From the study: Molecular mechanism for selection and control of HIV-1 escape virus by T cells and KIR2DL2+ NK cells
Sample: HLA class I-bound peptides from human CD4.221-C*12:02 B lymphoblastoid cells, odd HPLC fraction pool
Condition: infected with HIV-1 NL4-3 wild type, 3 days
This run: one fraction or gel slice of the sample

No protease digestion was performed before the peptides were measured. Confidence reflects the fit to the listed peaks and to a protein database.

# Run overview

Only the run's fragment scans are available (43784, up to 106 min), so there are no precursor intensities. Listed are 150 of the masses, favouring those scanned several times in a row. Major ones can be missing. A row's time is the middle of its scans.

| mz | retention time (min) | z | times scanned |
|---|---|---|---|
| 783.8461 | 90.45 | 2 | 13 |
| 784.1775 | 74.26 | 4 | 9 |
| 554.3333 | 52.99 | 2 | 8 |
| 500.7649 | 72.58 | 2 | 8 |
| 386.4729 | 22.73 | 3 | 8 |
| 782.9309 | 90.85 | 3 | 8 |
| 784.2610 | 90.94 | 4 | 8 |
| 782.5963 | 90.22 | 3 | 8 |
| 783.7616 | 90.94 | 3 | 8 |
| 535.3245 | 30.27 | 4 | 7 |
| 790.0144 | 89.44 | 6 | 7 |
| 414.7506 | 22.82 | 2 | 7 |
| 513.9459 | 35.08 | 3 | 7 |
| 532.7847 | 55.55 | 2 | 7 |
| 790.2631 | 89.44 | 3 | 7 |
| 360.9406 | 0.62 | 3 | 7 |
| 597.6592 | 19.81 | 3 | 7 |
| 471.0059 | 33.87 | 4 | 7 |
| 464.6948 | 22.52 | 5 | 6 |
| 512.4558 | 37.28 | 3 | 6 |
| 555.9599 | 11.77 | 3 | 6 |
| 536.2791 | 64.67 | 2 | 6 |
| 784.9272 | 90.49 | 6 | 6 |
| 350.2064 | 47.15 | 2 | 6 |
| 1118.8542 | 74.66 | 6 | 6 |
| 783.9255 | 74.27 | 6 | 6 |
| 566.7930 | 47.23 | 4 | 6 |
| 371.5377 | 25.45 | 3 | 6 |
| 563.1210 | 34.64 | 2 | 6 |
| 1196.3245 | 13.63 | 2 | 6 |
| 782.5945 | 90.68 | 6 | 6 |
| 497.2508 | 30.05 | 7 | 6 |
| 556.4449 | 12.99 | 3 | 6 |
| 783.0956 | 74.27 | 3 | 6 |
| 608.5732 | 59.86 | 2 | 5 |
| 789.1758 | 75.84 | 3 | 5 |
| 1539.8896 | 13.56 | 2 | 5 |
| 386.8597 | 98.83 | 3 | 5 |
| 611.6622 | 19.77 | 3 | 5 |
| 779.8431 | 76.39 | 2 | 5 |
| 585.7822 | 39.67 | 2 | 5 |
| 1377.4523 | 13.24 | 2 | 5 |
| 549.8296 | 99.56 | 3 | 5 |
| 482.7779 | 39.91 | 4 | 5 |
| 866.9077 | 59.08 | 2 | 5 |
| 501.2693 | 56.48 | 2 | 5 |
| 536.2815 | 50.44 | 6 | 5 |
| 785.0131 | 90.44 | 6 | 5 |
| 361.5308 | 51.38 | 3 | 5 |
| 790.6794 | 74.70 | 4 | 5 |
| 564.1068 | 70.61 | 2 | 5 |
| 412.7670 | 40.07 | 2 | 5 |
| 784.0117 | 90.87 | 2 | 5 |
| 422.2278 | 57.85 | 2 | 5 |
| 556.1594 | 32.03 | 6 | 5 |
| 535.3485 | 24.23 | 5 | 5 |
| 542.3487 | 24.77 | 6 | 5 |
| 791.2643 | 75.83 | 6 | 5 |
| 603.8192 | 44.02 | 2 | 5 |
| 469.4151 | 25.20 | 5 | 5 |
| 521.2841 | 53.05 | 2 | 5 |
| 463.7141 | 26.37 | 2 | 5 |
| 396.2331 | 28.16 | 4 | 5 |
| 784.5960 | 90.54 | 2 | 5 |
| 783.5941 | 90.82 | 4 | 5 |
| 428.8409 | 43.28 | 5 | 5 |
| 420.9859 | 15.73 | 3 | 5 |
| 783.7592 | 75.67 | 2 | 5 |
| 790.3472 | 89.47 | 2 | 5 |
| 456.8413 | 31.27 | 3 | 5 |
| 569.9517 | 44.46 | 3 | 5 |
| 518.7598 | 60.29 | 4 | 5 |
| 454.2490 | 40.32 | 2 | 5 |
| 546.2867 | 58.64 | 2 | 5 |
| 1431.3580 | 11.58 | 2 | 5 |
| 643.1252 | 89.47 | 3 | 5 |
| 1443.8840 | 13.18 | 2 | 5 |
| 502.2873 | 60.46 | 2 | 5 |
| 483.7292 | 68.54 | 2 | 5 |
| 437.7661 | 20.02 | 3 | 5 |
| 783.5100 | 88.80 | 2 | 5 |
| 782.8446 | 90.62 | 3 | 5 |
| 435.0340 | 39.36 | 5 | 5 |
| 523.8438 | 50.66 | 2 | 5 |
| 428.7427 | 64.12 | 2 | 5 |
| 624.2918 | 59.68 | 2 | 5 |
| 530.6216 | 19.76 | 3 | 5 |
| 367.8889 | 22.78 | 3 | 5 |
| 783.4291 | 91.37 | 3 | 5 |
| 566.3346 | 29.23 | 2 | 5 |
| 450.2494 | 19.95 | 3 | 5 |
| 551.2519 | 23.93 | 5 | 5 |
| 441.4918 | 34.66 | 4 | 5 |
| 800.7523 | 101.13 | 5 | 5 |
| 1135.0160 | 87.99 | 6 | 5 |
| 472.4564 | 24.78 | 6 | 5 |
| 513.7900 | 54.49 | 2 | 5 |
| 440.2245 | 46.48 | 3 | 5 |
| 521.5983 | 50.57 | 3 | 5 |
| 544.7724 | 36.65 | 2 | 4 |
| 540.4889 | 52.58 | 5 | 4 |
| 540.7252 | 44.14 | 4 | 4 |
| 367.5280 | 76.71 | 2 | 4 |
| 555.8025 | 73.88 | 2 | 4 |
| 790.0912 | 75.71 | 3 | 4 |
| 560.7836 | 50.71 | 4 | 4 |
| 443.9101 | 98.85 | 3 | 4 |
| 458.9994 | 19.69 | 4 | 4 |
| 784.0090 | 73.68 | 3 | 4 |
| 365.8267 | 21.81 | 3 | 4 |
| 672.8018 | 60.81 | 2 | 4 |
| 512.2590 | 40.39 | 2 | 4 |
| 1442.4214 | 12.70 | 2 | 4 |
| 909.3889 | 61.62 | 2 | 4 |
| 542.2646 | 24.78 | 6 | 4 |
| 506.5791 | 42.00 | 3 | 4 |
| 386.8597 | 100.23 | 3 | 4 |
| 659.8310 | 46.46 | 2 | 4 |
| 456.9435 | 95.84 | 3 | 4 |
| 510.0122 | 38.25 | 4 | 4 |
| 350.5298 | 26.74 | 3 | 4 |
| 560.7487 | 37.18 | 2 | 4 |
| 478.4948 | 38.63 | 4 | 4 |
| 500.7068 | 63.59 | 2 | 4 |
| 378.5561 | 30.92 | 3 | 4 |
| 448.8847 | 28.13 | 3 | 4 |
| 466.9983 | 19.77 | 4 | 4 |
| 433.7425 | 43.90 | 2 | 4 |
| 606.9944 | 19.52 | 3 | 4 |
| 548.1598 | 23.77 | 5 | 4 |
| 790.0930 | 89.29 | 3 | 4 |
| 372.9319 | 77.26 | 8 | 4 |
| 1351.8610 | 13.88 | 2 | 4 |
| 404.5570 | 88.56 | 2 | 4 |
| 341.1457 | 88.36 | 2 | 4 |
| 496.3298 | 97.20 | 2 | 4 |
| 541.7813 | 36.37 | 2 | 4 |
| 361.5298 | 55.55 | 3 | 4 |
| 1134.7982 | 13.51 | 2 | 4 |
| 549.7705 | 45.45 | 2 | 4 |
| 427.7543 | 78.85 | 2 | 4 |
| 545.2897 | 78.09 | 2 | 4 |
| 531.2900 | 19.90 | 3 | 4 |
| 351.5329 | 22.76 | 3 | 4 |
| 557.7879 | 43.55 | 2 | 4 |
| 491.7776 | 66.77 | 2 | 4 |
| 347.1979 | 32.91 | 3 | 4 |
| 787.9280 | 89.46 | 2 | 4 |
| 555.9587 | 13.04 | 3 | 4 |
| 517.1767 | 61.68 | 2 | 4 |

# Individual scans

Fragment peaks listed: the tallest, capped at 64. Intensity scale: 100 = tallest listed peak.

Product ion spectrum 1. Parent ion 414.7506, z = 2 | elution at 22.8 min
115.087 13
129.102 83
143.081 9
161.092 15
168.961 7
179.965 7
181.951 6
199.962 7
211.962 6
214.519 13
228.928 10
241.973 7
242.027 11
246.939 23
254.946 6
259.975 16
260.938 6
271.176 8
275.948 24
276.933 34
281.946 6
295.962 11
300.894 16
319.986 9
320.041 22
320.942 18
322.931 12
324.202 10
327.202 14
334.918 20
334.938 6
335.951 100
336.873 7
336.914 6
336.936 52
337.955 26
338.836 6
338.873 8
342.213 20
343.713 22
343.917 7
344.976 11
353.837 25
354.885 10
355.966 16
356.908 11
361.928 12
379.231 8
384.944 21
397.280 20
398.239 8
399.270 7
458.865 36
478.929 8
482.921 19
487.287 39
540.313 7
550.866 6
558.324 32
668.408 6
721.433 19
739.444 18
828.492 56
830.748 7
Explained peaks:
161.092: y2
487.287: y5
558.324: y6
343.713: y7(2+)
379.231: y8(2+)
143.081: b2
271.176: b3
342.213: b4
540.313: b6
668.408: b7
739.444: b8
324.202: b4-18
721.433: b8-18
115.087: a2
828.492: prec
327.202: internal-PTK
398.239: internal-KAPT
Candidate sequences:
1. AAKAPTKAA	99%
From: Large ribosomal subunit protein eL24 (RPL24, P83731)

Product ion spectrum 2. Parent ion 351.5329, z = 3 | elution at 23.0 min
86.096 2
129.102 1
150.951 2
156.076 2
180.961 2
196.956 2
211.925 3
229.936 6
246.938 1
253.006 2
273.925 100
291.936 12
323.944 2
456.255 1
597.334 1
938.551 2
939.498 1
Explained peaks:
156.076: y1
597.334: y5
939.498: y8
456.255: b4
86.096: immonium L/I
Candidate sequences:
1. IARDAKIEH	90%
From: Ankyrin repeat and KH domain-containing protein 1 (ANKHD1, Q8IWZ3)

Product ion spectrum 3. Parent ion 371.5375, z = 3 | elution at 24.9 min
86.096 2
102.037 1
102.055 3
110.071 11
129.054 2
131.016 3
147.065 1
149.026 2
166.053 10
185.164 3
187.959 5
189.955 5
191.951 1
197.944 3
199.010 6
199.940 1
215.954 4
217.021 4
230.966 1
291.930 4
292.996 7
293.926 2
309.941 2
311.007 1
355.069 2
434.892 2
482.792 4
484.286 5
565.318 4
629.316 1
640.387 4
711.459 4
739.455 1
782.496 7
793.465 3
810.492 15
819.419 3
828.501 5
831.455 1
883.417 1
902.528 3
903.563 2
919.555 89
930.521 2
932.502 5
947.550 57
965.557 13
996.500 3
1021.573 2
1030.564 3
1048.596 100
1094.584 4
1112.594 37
Explained peaks:
166.053: y1
629.316: y5
484.286: b4
640.387: b5
739.455: b6
810.492: b7
947.550: b8
102.055: y1-64
565.318: y5-64
883.417: y7-17
996.500: y8-17
793.465: b7-17
930.521: b8-17
185.164: a2
711.459: a6
782.496: a7
919.555: a8
1112.594: prec
86.096: immonium L/I
110.071: immonium H
Candidate sequences:
1. VIRDRVAHM[+15.9949]	99%
From: Spectrin beta chain, non-erythrocytic 1 (SPTBN1, Q01082)

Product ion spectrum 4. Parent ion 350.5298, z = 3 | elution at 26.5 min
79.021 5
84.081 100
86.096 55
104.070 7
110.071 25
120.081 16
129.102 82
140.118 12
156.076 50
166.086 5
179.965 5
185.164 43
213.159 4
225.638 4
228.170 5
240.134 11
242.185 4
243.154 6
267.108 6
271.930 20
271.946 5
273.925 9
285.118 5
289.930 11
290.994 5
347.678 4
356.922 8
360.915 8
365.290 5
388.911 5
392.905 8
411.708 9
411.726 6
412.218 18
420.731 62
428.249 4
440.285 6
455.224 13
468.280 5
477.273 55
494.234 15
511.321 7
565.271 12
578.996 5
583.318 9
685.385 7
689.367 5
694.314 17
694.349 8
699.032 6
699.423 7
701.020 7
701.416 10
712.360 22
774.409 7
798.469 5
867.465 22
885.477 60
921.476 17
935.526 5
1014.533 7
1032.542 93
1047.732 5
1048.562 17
Explained peaks:
166.086: y1
494.234: y4
565.271: y5
694.314: y6
411.708: y7(2+)
921.476: y8
228.170: b2
243.154: b4(2+)
468.280: b4-17
867.465: b8-17
84.081: immonium K-17
120.081: immonium F
Candidate sequences:
1. KVKEAGRDF	90%
From: Mitochondrial import inner membrane translocase subunit Tim21 (TIMM21, Q9BVV7)

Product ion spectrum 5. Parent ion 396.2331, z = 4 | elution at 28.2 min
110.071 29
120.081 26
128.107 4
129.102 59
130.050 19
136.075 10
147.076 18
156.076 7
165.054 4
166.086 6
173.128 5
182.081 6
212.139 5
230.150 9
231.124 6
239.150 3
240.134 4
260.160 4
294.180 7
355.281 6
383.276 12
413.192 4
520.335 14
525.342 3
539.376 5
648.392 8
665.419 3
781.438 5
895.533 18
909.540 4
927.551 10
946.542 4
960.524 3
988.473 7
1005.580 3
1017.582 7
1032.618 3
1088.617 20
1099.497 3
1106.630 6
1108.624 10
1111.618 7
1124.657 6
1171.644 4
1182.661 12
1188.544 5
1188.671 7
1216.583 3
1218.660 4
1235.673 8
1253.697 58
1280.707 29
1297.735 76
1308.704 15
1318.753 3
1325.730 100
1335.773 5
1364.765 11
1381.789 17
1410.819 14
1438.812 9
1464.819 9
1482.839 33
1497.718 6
Explained peaks:
166.086: y1
294.180: y2
1111.618: y9
1182.661: y10
1253.697: y11
1381.789: y12
1482.839: y13
1364.765: y12-17
1464.819: y13-18
173.128: a2
120.081: immonium F
Candidate sequences:
1. VTKAAGTKKQFQKF	99%
From: Small ribosomal subunit protein uS17 (RPS11, P62280)

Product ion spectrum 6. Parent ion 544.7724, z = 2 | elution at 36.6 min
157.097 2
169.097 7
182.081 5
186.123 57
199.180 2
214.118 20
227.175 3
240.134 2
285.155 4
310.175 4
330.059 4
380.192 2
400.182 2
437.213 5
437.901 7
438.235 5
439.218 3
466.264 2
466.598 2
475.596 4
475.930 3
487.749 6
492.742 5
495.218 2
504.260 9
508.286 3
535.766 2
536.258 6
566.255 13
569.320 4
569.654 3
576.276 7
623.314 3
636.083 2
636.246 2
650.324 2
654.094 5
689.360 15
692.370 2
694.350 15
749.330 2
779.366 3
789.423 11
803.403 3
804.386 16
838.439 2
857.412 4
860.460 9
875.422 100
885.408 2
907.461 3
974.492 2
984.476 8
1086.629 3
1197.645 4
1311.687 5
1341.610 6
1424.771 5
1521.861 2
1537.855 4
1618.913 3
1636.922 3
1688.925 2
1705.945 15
Explained peaks:
182.081: y1
310.175: y2
439.218: y3
576.276: y4
689.360: y5
804.386: y6
875.422: y7
974.492: y8
487.749: y8(2+)
214.118: b2
285.155: b3
400.182: b4
650.324: b6
779.366: b7
907.461: b8
857.412: y7-18
186.123: a2
535.766: prec-18(2+)
536.258: prec-17(2+)
380.192: internal-LHE
437.213: internal-ADLH
495.218: internal-DLHE
508.286: internal-LHEK
Candidate sequences:
1. NVADLHEKY	99%
From: Proteasome subunit beta type-5 (PSMB5, P28074)

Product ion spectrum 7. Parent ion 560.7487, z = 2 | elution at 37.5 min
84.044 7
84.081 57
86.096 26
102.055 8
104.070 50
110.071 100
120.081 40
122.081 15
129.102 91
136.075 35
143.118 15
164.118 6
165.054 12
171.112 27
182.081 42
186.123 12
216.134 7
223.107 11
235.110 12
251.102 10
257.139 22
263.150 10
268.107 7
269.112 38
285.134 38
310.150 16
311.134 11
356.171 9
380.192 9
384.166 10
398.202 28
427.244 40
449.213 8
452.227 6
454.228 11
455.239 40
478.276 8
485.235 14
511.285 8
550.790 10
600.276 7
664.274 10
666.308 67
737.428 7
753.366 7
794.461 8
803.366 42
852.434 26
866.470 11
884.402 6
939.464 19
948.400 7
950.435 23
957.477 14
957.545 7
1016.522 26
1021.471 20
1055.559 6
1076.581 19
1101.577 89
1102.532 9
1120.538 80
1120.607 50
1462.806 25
Explained peaks:
664.274: y5
948.400: y7
310.150: b3
600.276: y5-64
884.402: y7-64
110.071: immonium H
120.081: immonium F
136.075: immonium Y
Candidate sequences:
1. TAHFPYM[+15.9949]TH	50%
2. SLHNSPTDSY	20%
From: Ataxin-2 (ATXN2, Q99700), if the peptide is right
Apparently also in the isolation window: VAFHPDGKSY (2+), giving b2 171.112, y1 182.081, y2 269.112, y4 454.228, b4 455.239, y6 666.308, y7 803.366, b8 852.434, b9 939.464, y8 950.435, y9 1021.471

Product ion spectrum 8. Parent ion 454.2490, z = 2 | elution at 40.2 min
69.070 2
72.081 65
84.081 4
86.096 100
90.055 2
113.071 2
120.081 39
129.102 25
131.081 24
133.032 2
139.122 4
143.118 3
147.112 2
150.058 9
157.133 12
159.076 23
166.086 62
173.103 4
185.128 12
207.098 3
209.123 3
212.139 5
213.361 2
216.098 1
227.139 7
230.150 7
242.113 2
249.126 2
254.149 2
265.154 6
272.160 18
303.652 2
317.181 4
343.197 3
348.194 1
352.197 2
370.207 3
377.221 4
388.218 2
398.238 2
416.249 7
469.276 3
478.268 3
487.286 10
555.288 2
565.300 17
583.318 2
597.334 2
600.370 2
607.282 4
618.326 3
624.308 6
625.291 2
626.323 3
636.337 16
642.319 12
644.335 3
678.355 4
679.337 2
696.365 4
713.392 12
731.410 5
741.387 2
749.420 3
Explained peaks:
150.058: y1
249.126: y2
377.221: y3
478.268: y4
565.300: y5
636.337: y6
749.420: y7
159.076: b2
272.160: b3
343.197: b4
618.326: y6-18
731.410: y7-18
254.149: b3-18
131.081: a2
157.133: internal-AI-28
185.128: internal-AI
212.139: internal-TK-18
230.150: internal-TK
317.181: internal-STK
388.218: internal-ASTK
416.249: internal-STKV
72.081: immonium V
84.081: immonium K-17
86.096: immonium L/I
Candidate sequences:
1. SAIASTKVM	99%
From: Armadillo repeat-containing protein 1 (ARMC1, Q9NVT9)

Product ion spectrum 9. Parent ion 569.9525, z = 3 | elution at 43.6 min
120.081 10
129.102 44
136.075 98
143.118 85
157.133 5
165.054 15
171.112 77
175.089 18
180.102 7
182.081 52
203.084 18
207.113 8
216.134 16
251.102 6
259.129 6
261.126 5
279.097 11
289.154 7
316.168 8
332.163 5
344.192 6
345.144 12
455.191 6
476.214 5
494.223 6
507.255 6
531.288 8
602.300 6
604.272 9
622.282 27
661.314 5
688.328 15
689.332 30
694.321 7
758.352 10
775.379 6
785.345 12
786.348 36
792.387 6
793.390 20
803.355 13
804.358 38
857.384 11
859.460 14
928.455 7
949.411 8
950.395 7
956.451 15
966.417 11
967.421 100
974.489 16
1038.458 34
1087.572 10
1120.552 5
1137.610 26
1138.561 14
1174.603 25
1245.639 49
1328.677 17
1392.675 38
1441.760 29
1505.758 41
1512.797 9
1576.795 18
Explained peaks:
531.288: y5
859.460: y8
974.489: y9
1087.572: y10
1174.603: y11
1245.639: y12
1392.675: y13
1505.758: y14
1576.795: y15
203.084: b2
316.168: b3
129.102: y1-18
1328.677: y13-64
688.328: y13-17(2+)
1441.760: y14-64
1512.797: y15-64
175.089: a2
332.163: internal-ALM[+15.9949]
Candidate sequences:
1. MALM[+15.9949]ASLDAEKAQGQK	99%
From: Bone marrow stromal antigen 2 (BST2, Q10589)

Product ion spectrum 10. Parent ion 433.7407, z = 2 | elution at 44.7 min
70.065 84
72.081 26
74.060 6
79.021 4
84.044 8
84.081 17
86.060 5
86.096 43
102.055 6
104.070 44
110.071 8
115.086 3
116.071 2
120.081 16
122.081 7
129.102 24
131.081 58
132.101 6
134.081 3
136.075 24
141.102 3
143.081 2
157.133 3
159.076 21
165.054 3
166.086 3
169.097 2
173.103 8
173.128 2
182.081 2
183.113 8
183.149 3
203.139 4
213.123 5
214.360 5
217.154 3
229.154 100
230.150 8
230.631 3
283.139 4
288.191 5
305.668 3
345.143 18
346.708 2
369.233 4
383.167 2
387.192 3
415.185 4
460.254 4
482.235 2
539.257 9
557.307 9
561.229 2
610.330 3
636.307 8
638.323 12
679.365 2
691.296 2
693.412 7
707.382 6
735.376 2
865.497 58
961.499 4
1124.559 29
Explained peaks:
132.101: y1
229.154: y2
383.167: b4
482.235: b5
539.257: b6
638.323: b7
735.376: b8
74.060: a1
610.330: a7
707.382: a8
70.065: immonium P
72.081: immonium V
86.096: immonium L/I
110.071: immonium H
Candidate sequences:
1. TSGHVGVPL	98%
From: Long-chain-fatty-acid--CoA ligase 5 (ACSL5, Q9ULC5)

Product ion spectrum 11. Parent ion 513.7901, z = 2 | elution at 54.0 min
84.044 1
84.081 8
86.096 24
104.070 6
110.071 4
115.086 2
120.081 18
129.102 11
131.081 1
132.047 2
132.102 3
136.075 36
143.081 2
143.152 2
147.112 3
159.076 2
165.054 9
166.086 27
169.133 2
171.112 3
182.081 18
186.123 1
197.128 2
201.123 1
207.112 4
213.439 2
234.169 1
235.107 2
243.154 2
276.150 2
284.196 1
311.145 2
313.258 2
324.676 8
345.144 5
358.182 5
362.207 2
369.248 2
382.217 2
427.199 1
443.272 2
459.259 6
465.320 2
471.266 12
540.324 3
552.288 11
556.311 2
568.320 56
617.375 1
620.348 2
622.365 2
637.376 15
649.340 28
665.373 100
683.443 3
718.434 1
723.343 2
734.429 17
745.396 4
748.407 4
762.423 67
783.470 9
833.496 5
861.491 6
Explained peaks:
166.086: y1
362.207: y3
459.259: y4
556.311: y5
358.182: b3
471.266: b4
568.320: b5
665.373: b6
762.423: b7
861.491: b8
276.150: b5-17(2+)
324.676: b6-17(2+)
745.396: b7-17
443.272: a4
540.324: a5
637.376: a6
734.429: a7
833.496: a8
169.133: internal-PV-28
197.128: internal-PV
86.096: immonium L/I
120.081: immonium F
Candidate sequences:
1. NSRIPPPVF	99%
From: E3 ubiquitin-protein ligase UBR4 (UBR4, Q5T4S7)

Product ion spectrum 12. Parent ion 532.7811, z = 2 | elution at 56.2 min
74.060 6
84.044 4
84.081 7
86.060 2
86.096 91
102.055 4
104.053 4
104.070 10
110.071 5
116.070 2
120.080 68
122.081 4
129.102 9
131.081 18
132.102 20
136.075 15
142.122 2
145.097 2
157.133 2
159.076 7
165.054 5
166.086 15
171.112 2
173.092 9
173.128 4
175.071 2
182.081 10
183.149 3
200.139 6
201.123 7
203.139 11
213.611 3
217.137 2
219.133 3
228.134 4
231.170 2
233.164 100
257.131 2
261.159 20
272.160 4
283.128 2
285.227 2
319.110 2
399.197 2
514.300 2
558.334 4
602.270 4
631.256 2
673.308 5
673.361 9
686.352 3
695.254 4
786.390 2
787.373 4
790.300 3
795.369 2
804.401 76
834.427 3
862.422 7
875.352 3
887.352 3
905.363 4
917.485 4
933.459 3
Explained peaks:
132.102: y1
203.139: y2
558.334: y5
673.361: y6
804.401: y7
917.485: y8
261.159: b2
862.422: b7
933.459: b8
786.390: y7-18
787.373: y7-17
233.164: a2
834.427: a7
84.044: immonium Q-17
86.096: immonium L/I
104.053: immonium M
120.080: immonium F
Candidate sequences:
1. FIMDRAQAL	99%
From: Transportin-2 (TNPO2, O14787)

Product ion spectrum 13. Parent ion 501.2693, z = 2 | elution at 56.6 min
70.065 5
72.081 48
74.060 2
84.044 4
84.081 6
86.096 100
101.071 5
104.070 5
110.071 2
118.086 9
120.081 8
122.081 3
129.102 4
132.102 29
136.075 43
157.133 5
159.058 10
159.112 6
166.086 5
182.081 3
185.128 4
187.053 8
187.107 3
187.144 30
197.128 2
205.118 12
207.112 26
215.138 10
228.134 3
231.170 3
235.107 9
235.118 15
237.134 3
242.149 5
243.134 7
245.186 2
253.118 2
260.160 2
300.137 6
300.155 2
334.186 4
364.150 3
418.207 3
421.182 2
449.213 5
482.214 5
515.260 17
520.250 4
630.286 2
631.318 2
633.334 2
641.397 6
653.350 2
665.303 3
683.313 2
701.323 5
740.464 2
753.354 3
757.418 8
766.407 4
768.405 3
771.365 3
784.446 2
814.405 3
Explained peaks:
132.102: y1
231.170: y2
771.365: b7
753.354: b7-18
159.112: internal-SV-28
187.107: internal-SV
207.112: internal-FS-28
235.107: internal-FS
72.081: immonium V
84.081: immonium K-17
86.096: immonium L/I
120.081: immonium F
136.075: immonium Y
Candidate sequences:
1. KAFSYSSVL	70%
From: Zinc finger protein 16 (ZNF16, P17020), if the peptide is right

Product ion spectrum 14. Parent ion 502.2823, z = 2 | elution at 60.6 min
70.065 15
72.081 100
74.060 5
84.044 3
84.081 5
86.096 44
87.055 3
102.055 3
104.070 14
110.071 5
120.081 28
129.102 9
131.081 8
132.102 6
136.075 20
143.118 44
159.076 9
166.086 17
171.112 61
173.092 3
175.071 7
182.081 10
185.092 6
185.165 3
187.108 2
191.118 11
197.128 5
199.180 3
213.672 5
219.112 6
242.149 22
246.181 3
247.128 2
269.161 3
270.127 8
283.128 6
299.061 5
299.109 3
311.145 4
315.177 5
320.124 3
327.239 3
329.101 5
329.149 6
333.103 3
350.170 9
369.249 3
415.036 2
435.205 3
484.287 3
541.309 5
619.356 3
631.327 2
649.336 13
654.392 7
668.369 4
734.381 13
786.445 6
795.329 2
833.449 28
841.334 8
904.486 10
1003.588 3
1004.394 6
Explained peaks:
166.086: y1
350.170: y3
619.356: y5
734.381: y6
833.449: y7
904.486: y8
171.112: b2
541.309: b5
654.392: b6
143.118: a2
185.092: internal-PS
484.287: internal-VDRL
70.065: immonium P
72.081: immonium V
86.096: immonium L/I
120.081: immonium F
Candidate sequences:
1. VAVDRLPSF	99%
From: Pyridine nucleotide-disulfide oxidoreductase domain-containing protein 2 (PYROXD2, Q8N2H3)

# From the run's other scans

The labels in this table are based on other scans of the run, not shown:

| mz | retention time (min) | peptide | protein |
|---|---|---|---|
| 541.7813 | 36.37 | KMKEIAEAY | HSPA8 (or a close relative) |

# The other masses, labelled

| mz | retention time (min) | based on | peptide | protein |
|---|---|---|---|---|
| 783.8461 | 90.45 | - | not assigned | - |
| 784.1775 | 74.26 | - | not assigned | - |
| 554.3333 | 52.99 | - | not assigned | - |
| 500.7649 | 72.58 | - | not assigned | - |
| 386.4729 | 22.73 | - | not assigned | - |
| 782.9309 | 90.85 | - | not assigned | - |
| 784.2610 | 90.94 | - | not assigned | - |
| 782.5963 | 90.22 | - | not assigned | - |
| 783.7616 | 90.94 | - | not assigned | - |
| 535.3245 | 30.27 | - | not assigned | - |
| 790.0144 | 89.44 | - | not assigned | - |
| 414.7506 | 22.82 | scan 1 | AAKAPTKAA | RPL24 |
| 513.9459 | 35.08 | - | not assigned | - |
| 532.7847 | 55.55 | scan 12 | FIMDRAQAL | TNPO2 |
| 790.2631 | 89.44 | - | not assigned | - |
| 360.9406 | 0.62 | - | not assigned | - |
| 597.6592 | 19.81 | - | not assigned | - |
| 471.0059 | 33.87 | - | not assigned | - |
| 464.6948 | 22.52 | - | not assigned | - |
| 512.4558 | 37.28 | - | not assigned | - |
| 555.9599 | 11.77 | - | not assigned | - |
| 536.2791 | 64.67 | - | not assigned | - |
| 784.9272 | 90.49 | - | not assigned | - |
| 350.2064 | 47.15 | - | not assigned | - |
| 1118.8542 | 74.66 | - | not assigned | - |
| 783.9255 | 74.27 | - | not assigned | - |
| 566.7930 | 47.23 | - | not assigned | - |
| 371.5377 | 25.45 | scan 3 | VIRDRVAHM[+15.9949] | SPTBN1 |
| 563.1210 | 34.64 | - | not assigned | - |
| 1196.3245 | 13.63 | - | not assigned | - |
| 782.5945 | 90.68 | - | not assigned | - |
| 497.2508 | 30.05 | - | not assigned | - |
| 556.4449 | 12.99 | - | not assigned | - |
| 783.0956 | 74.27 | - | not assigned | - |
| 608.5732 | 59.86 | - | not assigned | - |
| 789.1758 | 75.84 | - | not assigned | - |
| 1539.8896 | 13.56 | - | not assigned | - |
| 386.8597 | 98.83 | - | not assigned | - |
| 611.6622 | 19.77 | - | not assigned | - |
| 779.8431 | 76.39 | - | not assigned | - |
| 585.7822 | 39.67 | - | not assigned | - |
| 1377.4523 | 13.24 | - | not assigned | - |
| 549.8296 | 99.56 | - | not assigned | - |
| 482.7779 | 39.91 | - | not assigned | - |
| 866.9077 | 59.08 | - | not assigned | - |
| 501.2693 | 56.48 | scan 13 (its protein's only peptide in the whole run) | KAFSYSSVL (uncertain) | ZNF16, if the peptide is right (rests on one peptide) |
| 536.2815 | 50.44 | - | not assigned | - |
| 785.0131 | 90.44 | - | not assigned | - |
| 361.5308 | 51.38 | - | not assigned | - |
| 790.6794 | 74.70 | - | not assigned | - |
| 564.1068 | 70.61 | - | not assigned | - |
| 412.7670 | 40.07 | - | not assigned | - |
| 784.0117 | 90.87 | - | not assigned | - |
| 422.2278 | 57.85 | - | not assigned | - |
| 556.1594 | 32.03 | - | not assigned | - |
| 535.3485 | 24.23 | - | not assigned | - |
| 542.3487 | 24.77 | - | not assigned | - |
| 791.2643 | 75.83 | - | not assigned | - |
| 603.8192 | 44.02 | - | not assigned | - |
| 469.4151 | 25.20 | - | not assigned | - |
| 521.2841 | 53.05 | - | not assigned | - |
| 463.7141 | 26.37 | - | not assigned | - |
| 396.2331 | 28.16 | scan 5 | VTKAAGTKKQFQKF | RPS11 |
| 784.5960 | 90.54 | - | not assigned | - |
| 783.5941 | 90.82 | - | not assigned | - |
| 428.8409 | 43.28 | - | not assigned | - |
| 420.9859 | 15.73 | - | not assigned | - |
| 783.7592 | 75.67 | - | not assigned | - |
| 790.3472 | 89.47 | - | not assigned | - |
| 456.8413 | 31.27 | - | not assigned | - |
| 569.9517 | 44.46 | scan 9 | MALM[+15.9949]ASLDAEKAQGQK | BST2 |
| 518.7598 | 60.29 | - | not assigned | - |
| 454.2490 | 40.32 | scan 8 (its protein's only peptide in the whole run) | SAIASTKVM | ARMC1 (rests on one peptide) |
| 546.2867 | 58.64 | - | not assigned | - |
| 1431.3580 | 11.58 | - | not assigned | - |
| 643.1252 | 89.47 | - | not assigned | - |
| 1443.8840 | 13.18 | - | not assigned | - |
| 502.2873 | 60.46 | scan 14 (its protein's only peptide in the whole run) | VAVDRLPSF | PYROXD2 (rests on one peptide) |
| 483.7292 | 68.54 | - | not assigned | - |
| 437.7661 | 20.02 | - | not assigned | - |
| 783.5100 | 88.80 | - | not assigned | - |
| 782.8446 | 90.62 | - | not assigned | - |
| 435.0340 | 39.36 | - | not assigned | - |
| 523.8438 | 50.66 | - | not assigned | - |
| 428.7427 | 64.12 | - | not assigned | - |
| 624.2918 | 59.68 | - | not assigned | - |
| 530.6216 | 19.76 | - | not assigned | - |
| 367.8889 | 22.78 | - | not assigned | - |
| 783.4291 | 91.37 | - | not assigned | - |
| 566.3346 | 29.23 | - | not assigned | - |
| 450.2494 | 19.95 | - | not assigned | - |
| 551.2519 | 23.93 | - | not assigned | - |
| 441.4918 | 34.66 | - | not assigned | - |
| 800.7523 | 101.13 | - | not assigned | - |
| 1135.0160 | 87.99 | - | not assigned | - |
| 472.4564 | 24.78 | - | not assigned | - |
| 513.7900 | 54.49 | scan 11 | NSRIPPPVF | UBR4 |
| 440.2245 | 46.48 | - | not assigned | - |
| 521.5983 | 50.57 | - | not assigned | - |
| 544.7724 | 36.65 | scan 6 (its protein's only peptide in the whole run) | NVADLHEKY | PSMB5 (rests on one peptide) |
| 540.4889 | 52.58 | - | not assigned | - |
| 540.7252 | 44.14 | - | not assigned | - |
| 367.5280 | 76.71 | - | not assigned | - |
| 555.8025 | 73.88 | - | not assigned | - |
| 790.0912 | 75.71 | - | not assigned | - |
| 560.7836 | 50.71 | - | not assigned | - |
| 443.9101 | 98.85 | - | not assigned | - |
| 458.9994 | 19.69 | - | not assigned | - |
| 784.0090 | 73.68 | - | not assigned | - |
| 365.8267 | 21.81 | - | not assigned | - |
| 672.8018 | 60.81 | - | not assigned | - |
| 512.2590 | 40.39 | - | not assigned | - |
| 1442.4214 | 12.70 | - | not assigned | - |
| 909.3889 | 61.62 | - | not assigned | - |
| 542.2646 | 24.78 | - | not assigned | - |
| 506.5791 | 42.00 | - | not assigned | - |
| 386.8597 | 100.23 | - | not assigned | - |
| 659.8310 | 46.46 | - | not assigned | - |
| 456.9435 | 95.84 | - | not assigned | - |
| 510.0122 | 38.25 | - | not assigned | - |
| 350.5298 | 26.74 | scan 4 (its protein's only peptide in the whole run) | KVKEAGRDF | TIMM21 (rests on one peptide) |
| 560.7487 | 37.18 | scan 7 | TAHFPYM[+15.9949]TH (only a guess) | ATXN2, if the peptide is right |
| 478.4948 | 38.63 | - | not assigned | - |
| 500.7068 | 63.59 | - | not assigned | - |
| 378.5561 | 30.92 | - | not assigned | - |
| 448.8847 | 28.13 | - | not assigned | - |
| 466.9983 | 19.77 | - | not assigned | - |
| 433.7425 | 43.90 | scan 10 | TSGHVGVPL | ACSL5 |
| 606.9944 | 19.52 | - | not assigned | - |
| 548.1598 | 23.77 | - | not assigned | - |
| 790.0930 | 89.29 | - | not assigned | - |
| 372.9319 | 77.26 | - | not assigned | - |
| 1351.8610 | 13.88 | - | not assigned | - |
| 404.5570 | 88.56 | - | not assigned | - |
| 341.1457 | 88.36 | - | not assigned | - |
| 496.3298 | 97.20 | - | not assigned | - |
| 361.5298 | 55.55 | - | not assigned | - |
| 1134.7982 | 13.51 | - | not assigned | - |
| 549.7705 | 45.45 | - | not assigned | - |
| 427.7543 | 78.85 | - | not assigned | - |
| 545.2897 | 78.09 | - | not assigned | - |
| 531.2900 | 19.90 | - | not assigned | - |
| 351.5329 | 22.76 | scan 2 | IARDAKIEH | ANKHD1 |
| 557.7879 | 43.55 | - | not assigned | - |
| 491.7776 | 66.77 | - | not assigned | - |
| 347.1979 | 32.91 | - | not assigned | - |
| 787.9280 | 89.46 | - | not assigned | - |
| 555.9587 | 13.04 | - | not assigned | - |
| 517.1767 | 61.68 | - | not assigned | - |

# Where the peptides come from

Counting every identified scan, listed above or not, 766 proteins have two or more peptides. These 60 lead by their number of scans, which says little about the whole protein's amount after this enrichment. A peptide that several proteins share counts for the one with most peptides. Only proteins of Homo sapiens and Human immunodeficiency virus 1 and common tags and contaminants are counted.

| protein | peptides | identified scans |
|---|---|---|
| HLA class I histocompatibility antigen, C alpha chain (HLA-C, P10321) | 43 | 97 |
| Vimentin (VIM, P08670) | 27 | 55 |
| Transferrin receptor protein 1 (TFRC, P02786) | 27 | 48 |
| Large ribosomal subunit protein eL36 (RPL36, Q9Y3U8) | 3 | 47 |
| Alpha-enolase (ENO1, P06733) | 30 | 39 |
| Endoplasmin (HSP90B1, P14625) | 19 | 30 |
| Heat shock protein HSP 90-beta (HSP90AB1, P08238) (or a close relative) | 16 | 27 |
| Heat shock cognate 71 kDa protein (HSPA8, P11142) | 13 | 24 |
| Secretory carrier-associated membrane protein 2 (SCAMP2, O15127) | 11 | 20 |
| Ubiquitin-like FUBI-ribosomal protein eS30 fusion protein (FAU, P62861) | 12 | 18 |
| Non-selective voltage-gated ion channel VDAC3 (VDAC3, Q9Y277) | 11 | 18 |
| Endothelin-converting enzyme 1 (ECE1, P42892) | 15 | 17 |
| Histone H2B type 1-K (H2BC12, O60814) (or a close relative) | 13 | 17 |
| CCR4-NOT transcription complex subunit 1 (CNOT1, A5YKK6) | 5 | 17 |
| C-C chemokine receptor type 7 (CCR7, P32248) | 11 | 16 |
| Alpha-2-HS-glycoprotein (AHSG, P12763, Bos taurus), a common contaminant | 9 | 16 |
| Protein disulfide-isomerase A3 (PDIA3, P30101) | 5 | 15 |
| Stress-70 protein, mitochondrial (HSPA9, P38646) | 12 | 14 |
| Alpha-1-antiproteinase (SERPINA1, P34955, Bos taurus), a common contaminant | 12 | 14 |
| Ephrin type-A receptor 3 (EPHA3, P29320) | 11 | 14 |
| Amyloid-beta precursor protein (APP, P05067) | 11 | 14 |
| Heat shock protein HSP 90-alpha (HSP90AA1, P07900) | 8 | 14 |
| Immunoglobulin G-binding protein A (spa, P38507, Staphylococcus aureus), a common contaminant | 8 | 14 |
| Splicing factor 3B subunit 1 (SF3B1, O75533) | 7 | 14 |
| Beta-2-microglobulin (B2M, P61769) | 8 | 13 |
| Peptidyl-prolyl cis-trans isomerase-like 1 (PPIL1, Q9Y3C6) | 9 | 12 |
| Heterogeneous nuclear ribonucleoprotein A1 (HNRNPA1, P09651) (or a close relative) | 9 | 12 |
| CD83 antigen (CD83, Q01151) | 7 | 12 |
| Protein transport protein Sec31A (SEC31A, O94979) | 2 | 12 |
| Carboxypeptidase D (CPD, O75976) | 9 | 11 |
| Actin, cytoplasmic 1 (ACTB, P60709) | 8 | 11 |
| E3 ubiquitin-protein ligase RBX1 (RBX1, P62877) | 7 | 11 |
| Proliferating cell nuclear antigen (PCNA, P12004) | 2 | 11 |
| Elongation factor 2 (EEF2, P13639) | 9 | 10 |
| Sequestosome-1 (SQSTM1, Q13501) | 8 | 10 |
| Fatty acid synthase (FASN, P49327) | 8 | 10 |
| Zinc finger RNA-binding protein (ZFR, Q96KR1) | 8 | 10 |
| Nuclear pore complex protein Nup98-Nup96 (NUP98, P52948) | 7 | 10 |
| Discoidin domain-containing receptor 2 (DDR2, Q16832) | 7 | 10 |
| Metalloreductase STEAP3 (STEAP3, Q658P3) | 7 | 10 |
| Transformation/transcription domain-associated protein (TRRAP, Q9Y4A5) | 6 | 10 |
| Peptidyl-prolyl cis-trans isomerase B (PPIB, P23284) | 5 | 10 |
| Small ribosomal subunit protein uS17 (RPS11, P62280) | 5 | 10 |
| Small ribosomal subunit protein eS26 (RPS26, P62854) | 4 | 10 |
| eIF5-mimic protein 2 (BZW1, Q7L1Q6) | 2 | 10 |
| DNA polymerase delta catalytic subunit (POLD1, P28340) | 2 | 10 |
| Histone H2A type 1-B/E (H2AC4, P04908) (or a close relative) | 9 | 9 |
| Small ribosomal subunit protein uS14 (RPS29, P62273) | 7 | 9 |
| Heterogeneous nuclear ribonucleoprotein L (HNRNPL, P14866) | 7 | 9 |
| HLA class II histocompatibility antigen gamma chain (CD74, P04233) | 7 | 9 |
| Coronin-1A (CORO1A, P31146) | 6 | 9 |
| Lymphotoxin-alpha (LTA, P01374) | 6 | 9 |
| Lymphocyte antigen 75 (LY75, O60449) | 6 | 9 |
| Lipase member H (LIPH, Q8WWY8) | 6 | 9 |
| Hemoglobin subunit alpha (HBA, P01966, Bos taurus), a common contaminant | 6 | 9 |
| 60 kDa heat shock protein, mitochondrial (HSPD1, P10809) | 4 | 9 |
| Insulin-like growth factor 2 mRNA-binding protein 3 (IGF2BP3, O00425) | 4 | 9 |
| RNA-binding protein 14 (RBM14, Q96PK6) | 8 | 8 |
| Cathepsin S (CTSS, P25774) | 8 | 8 |
| Nicastrin (NCSTN, Q92542) | 7 | 8 |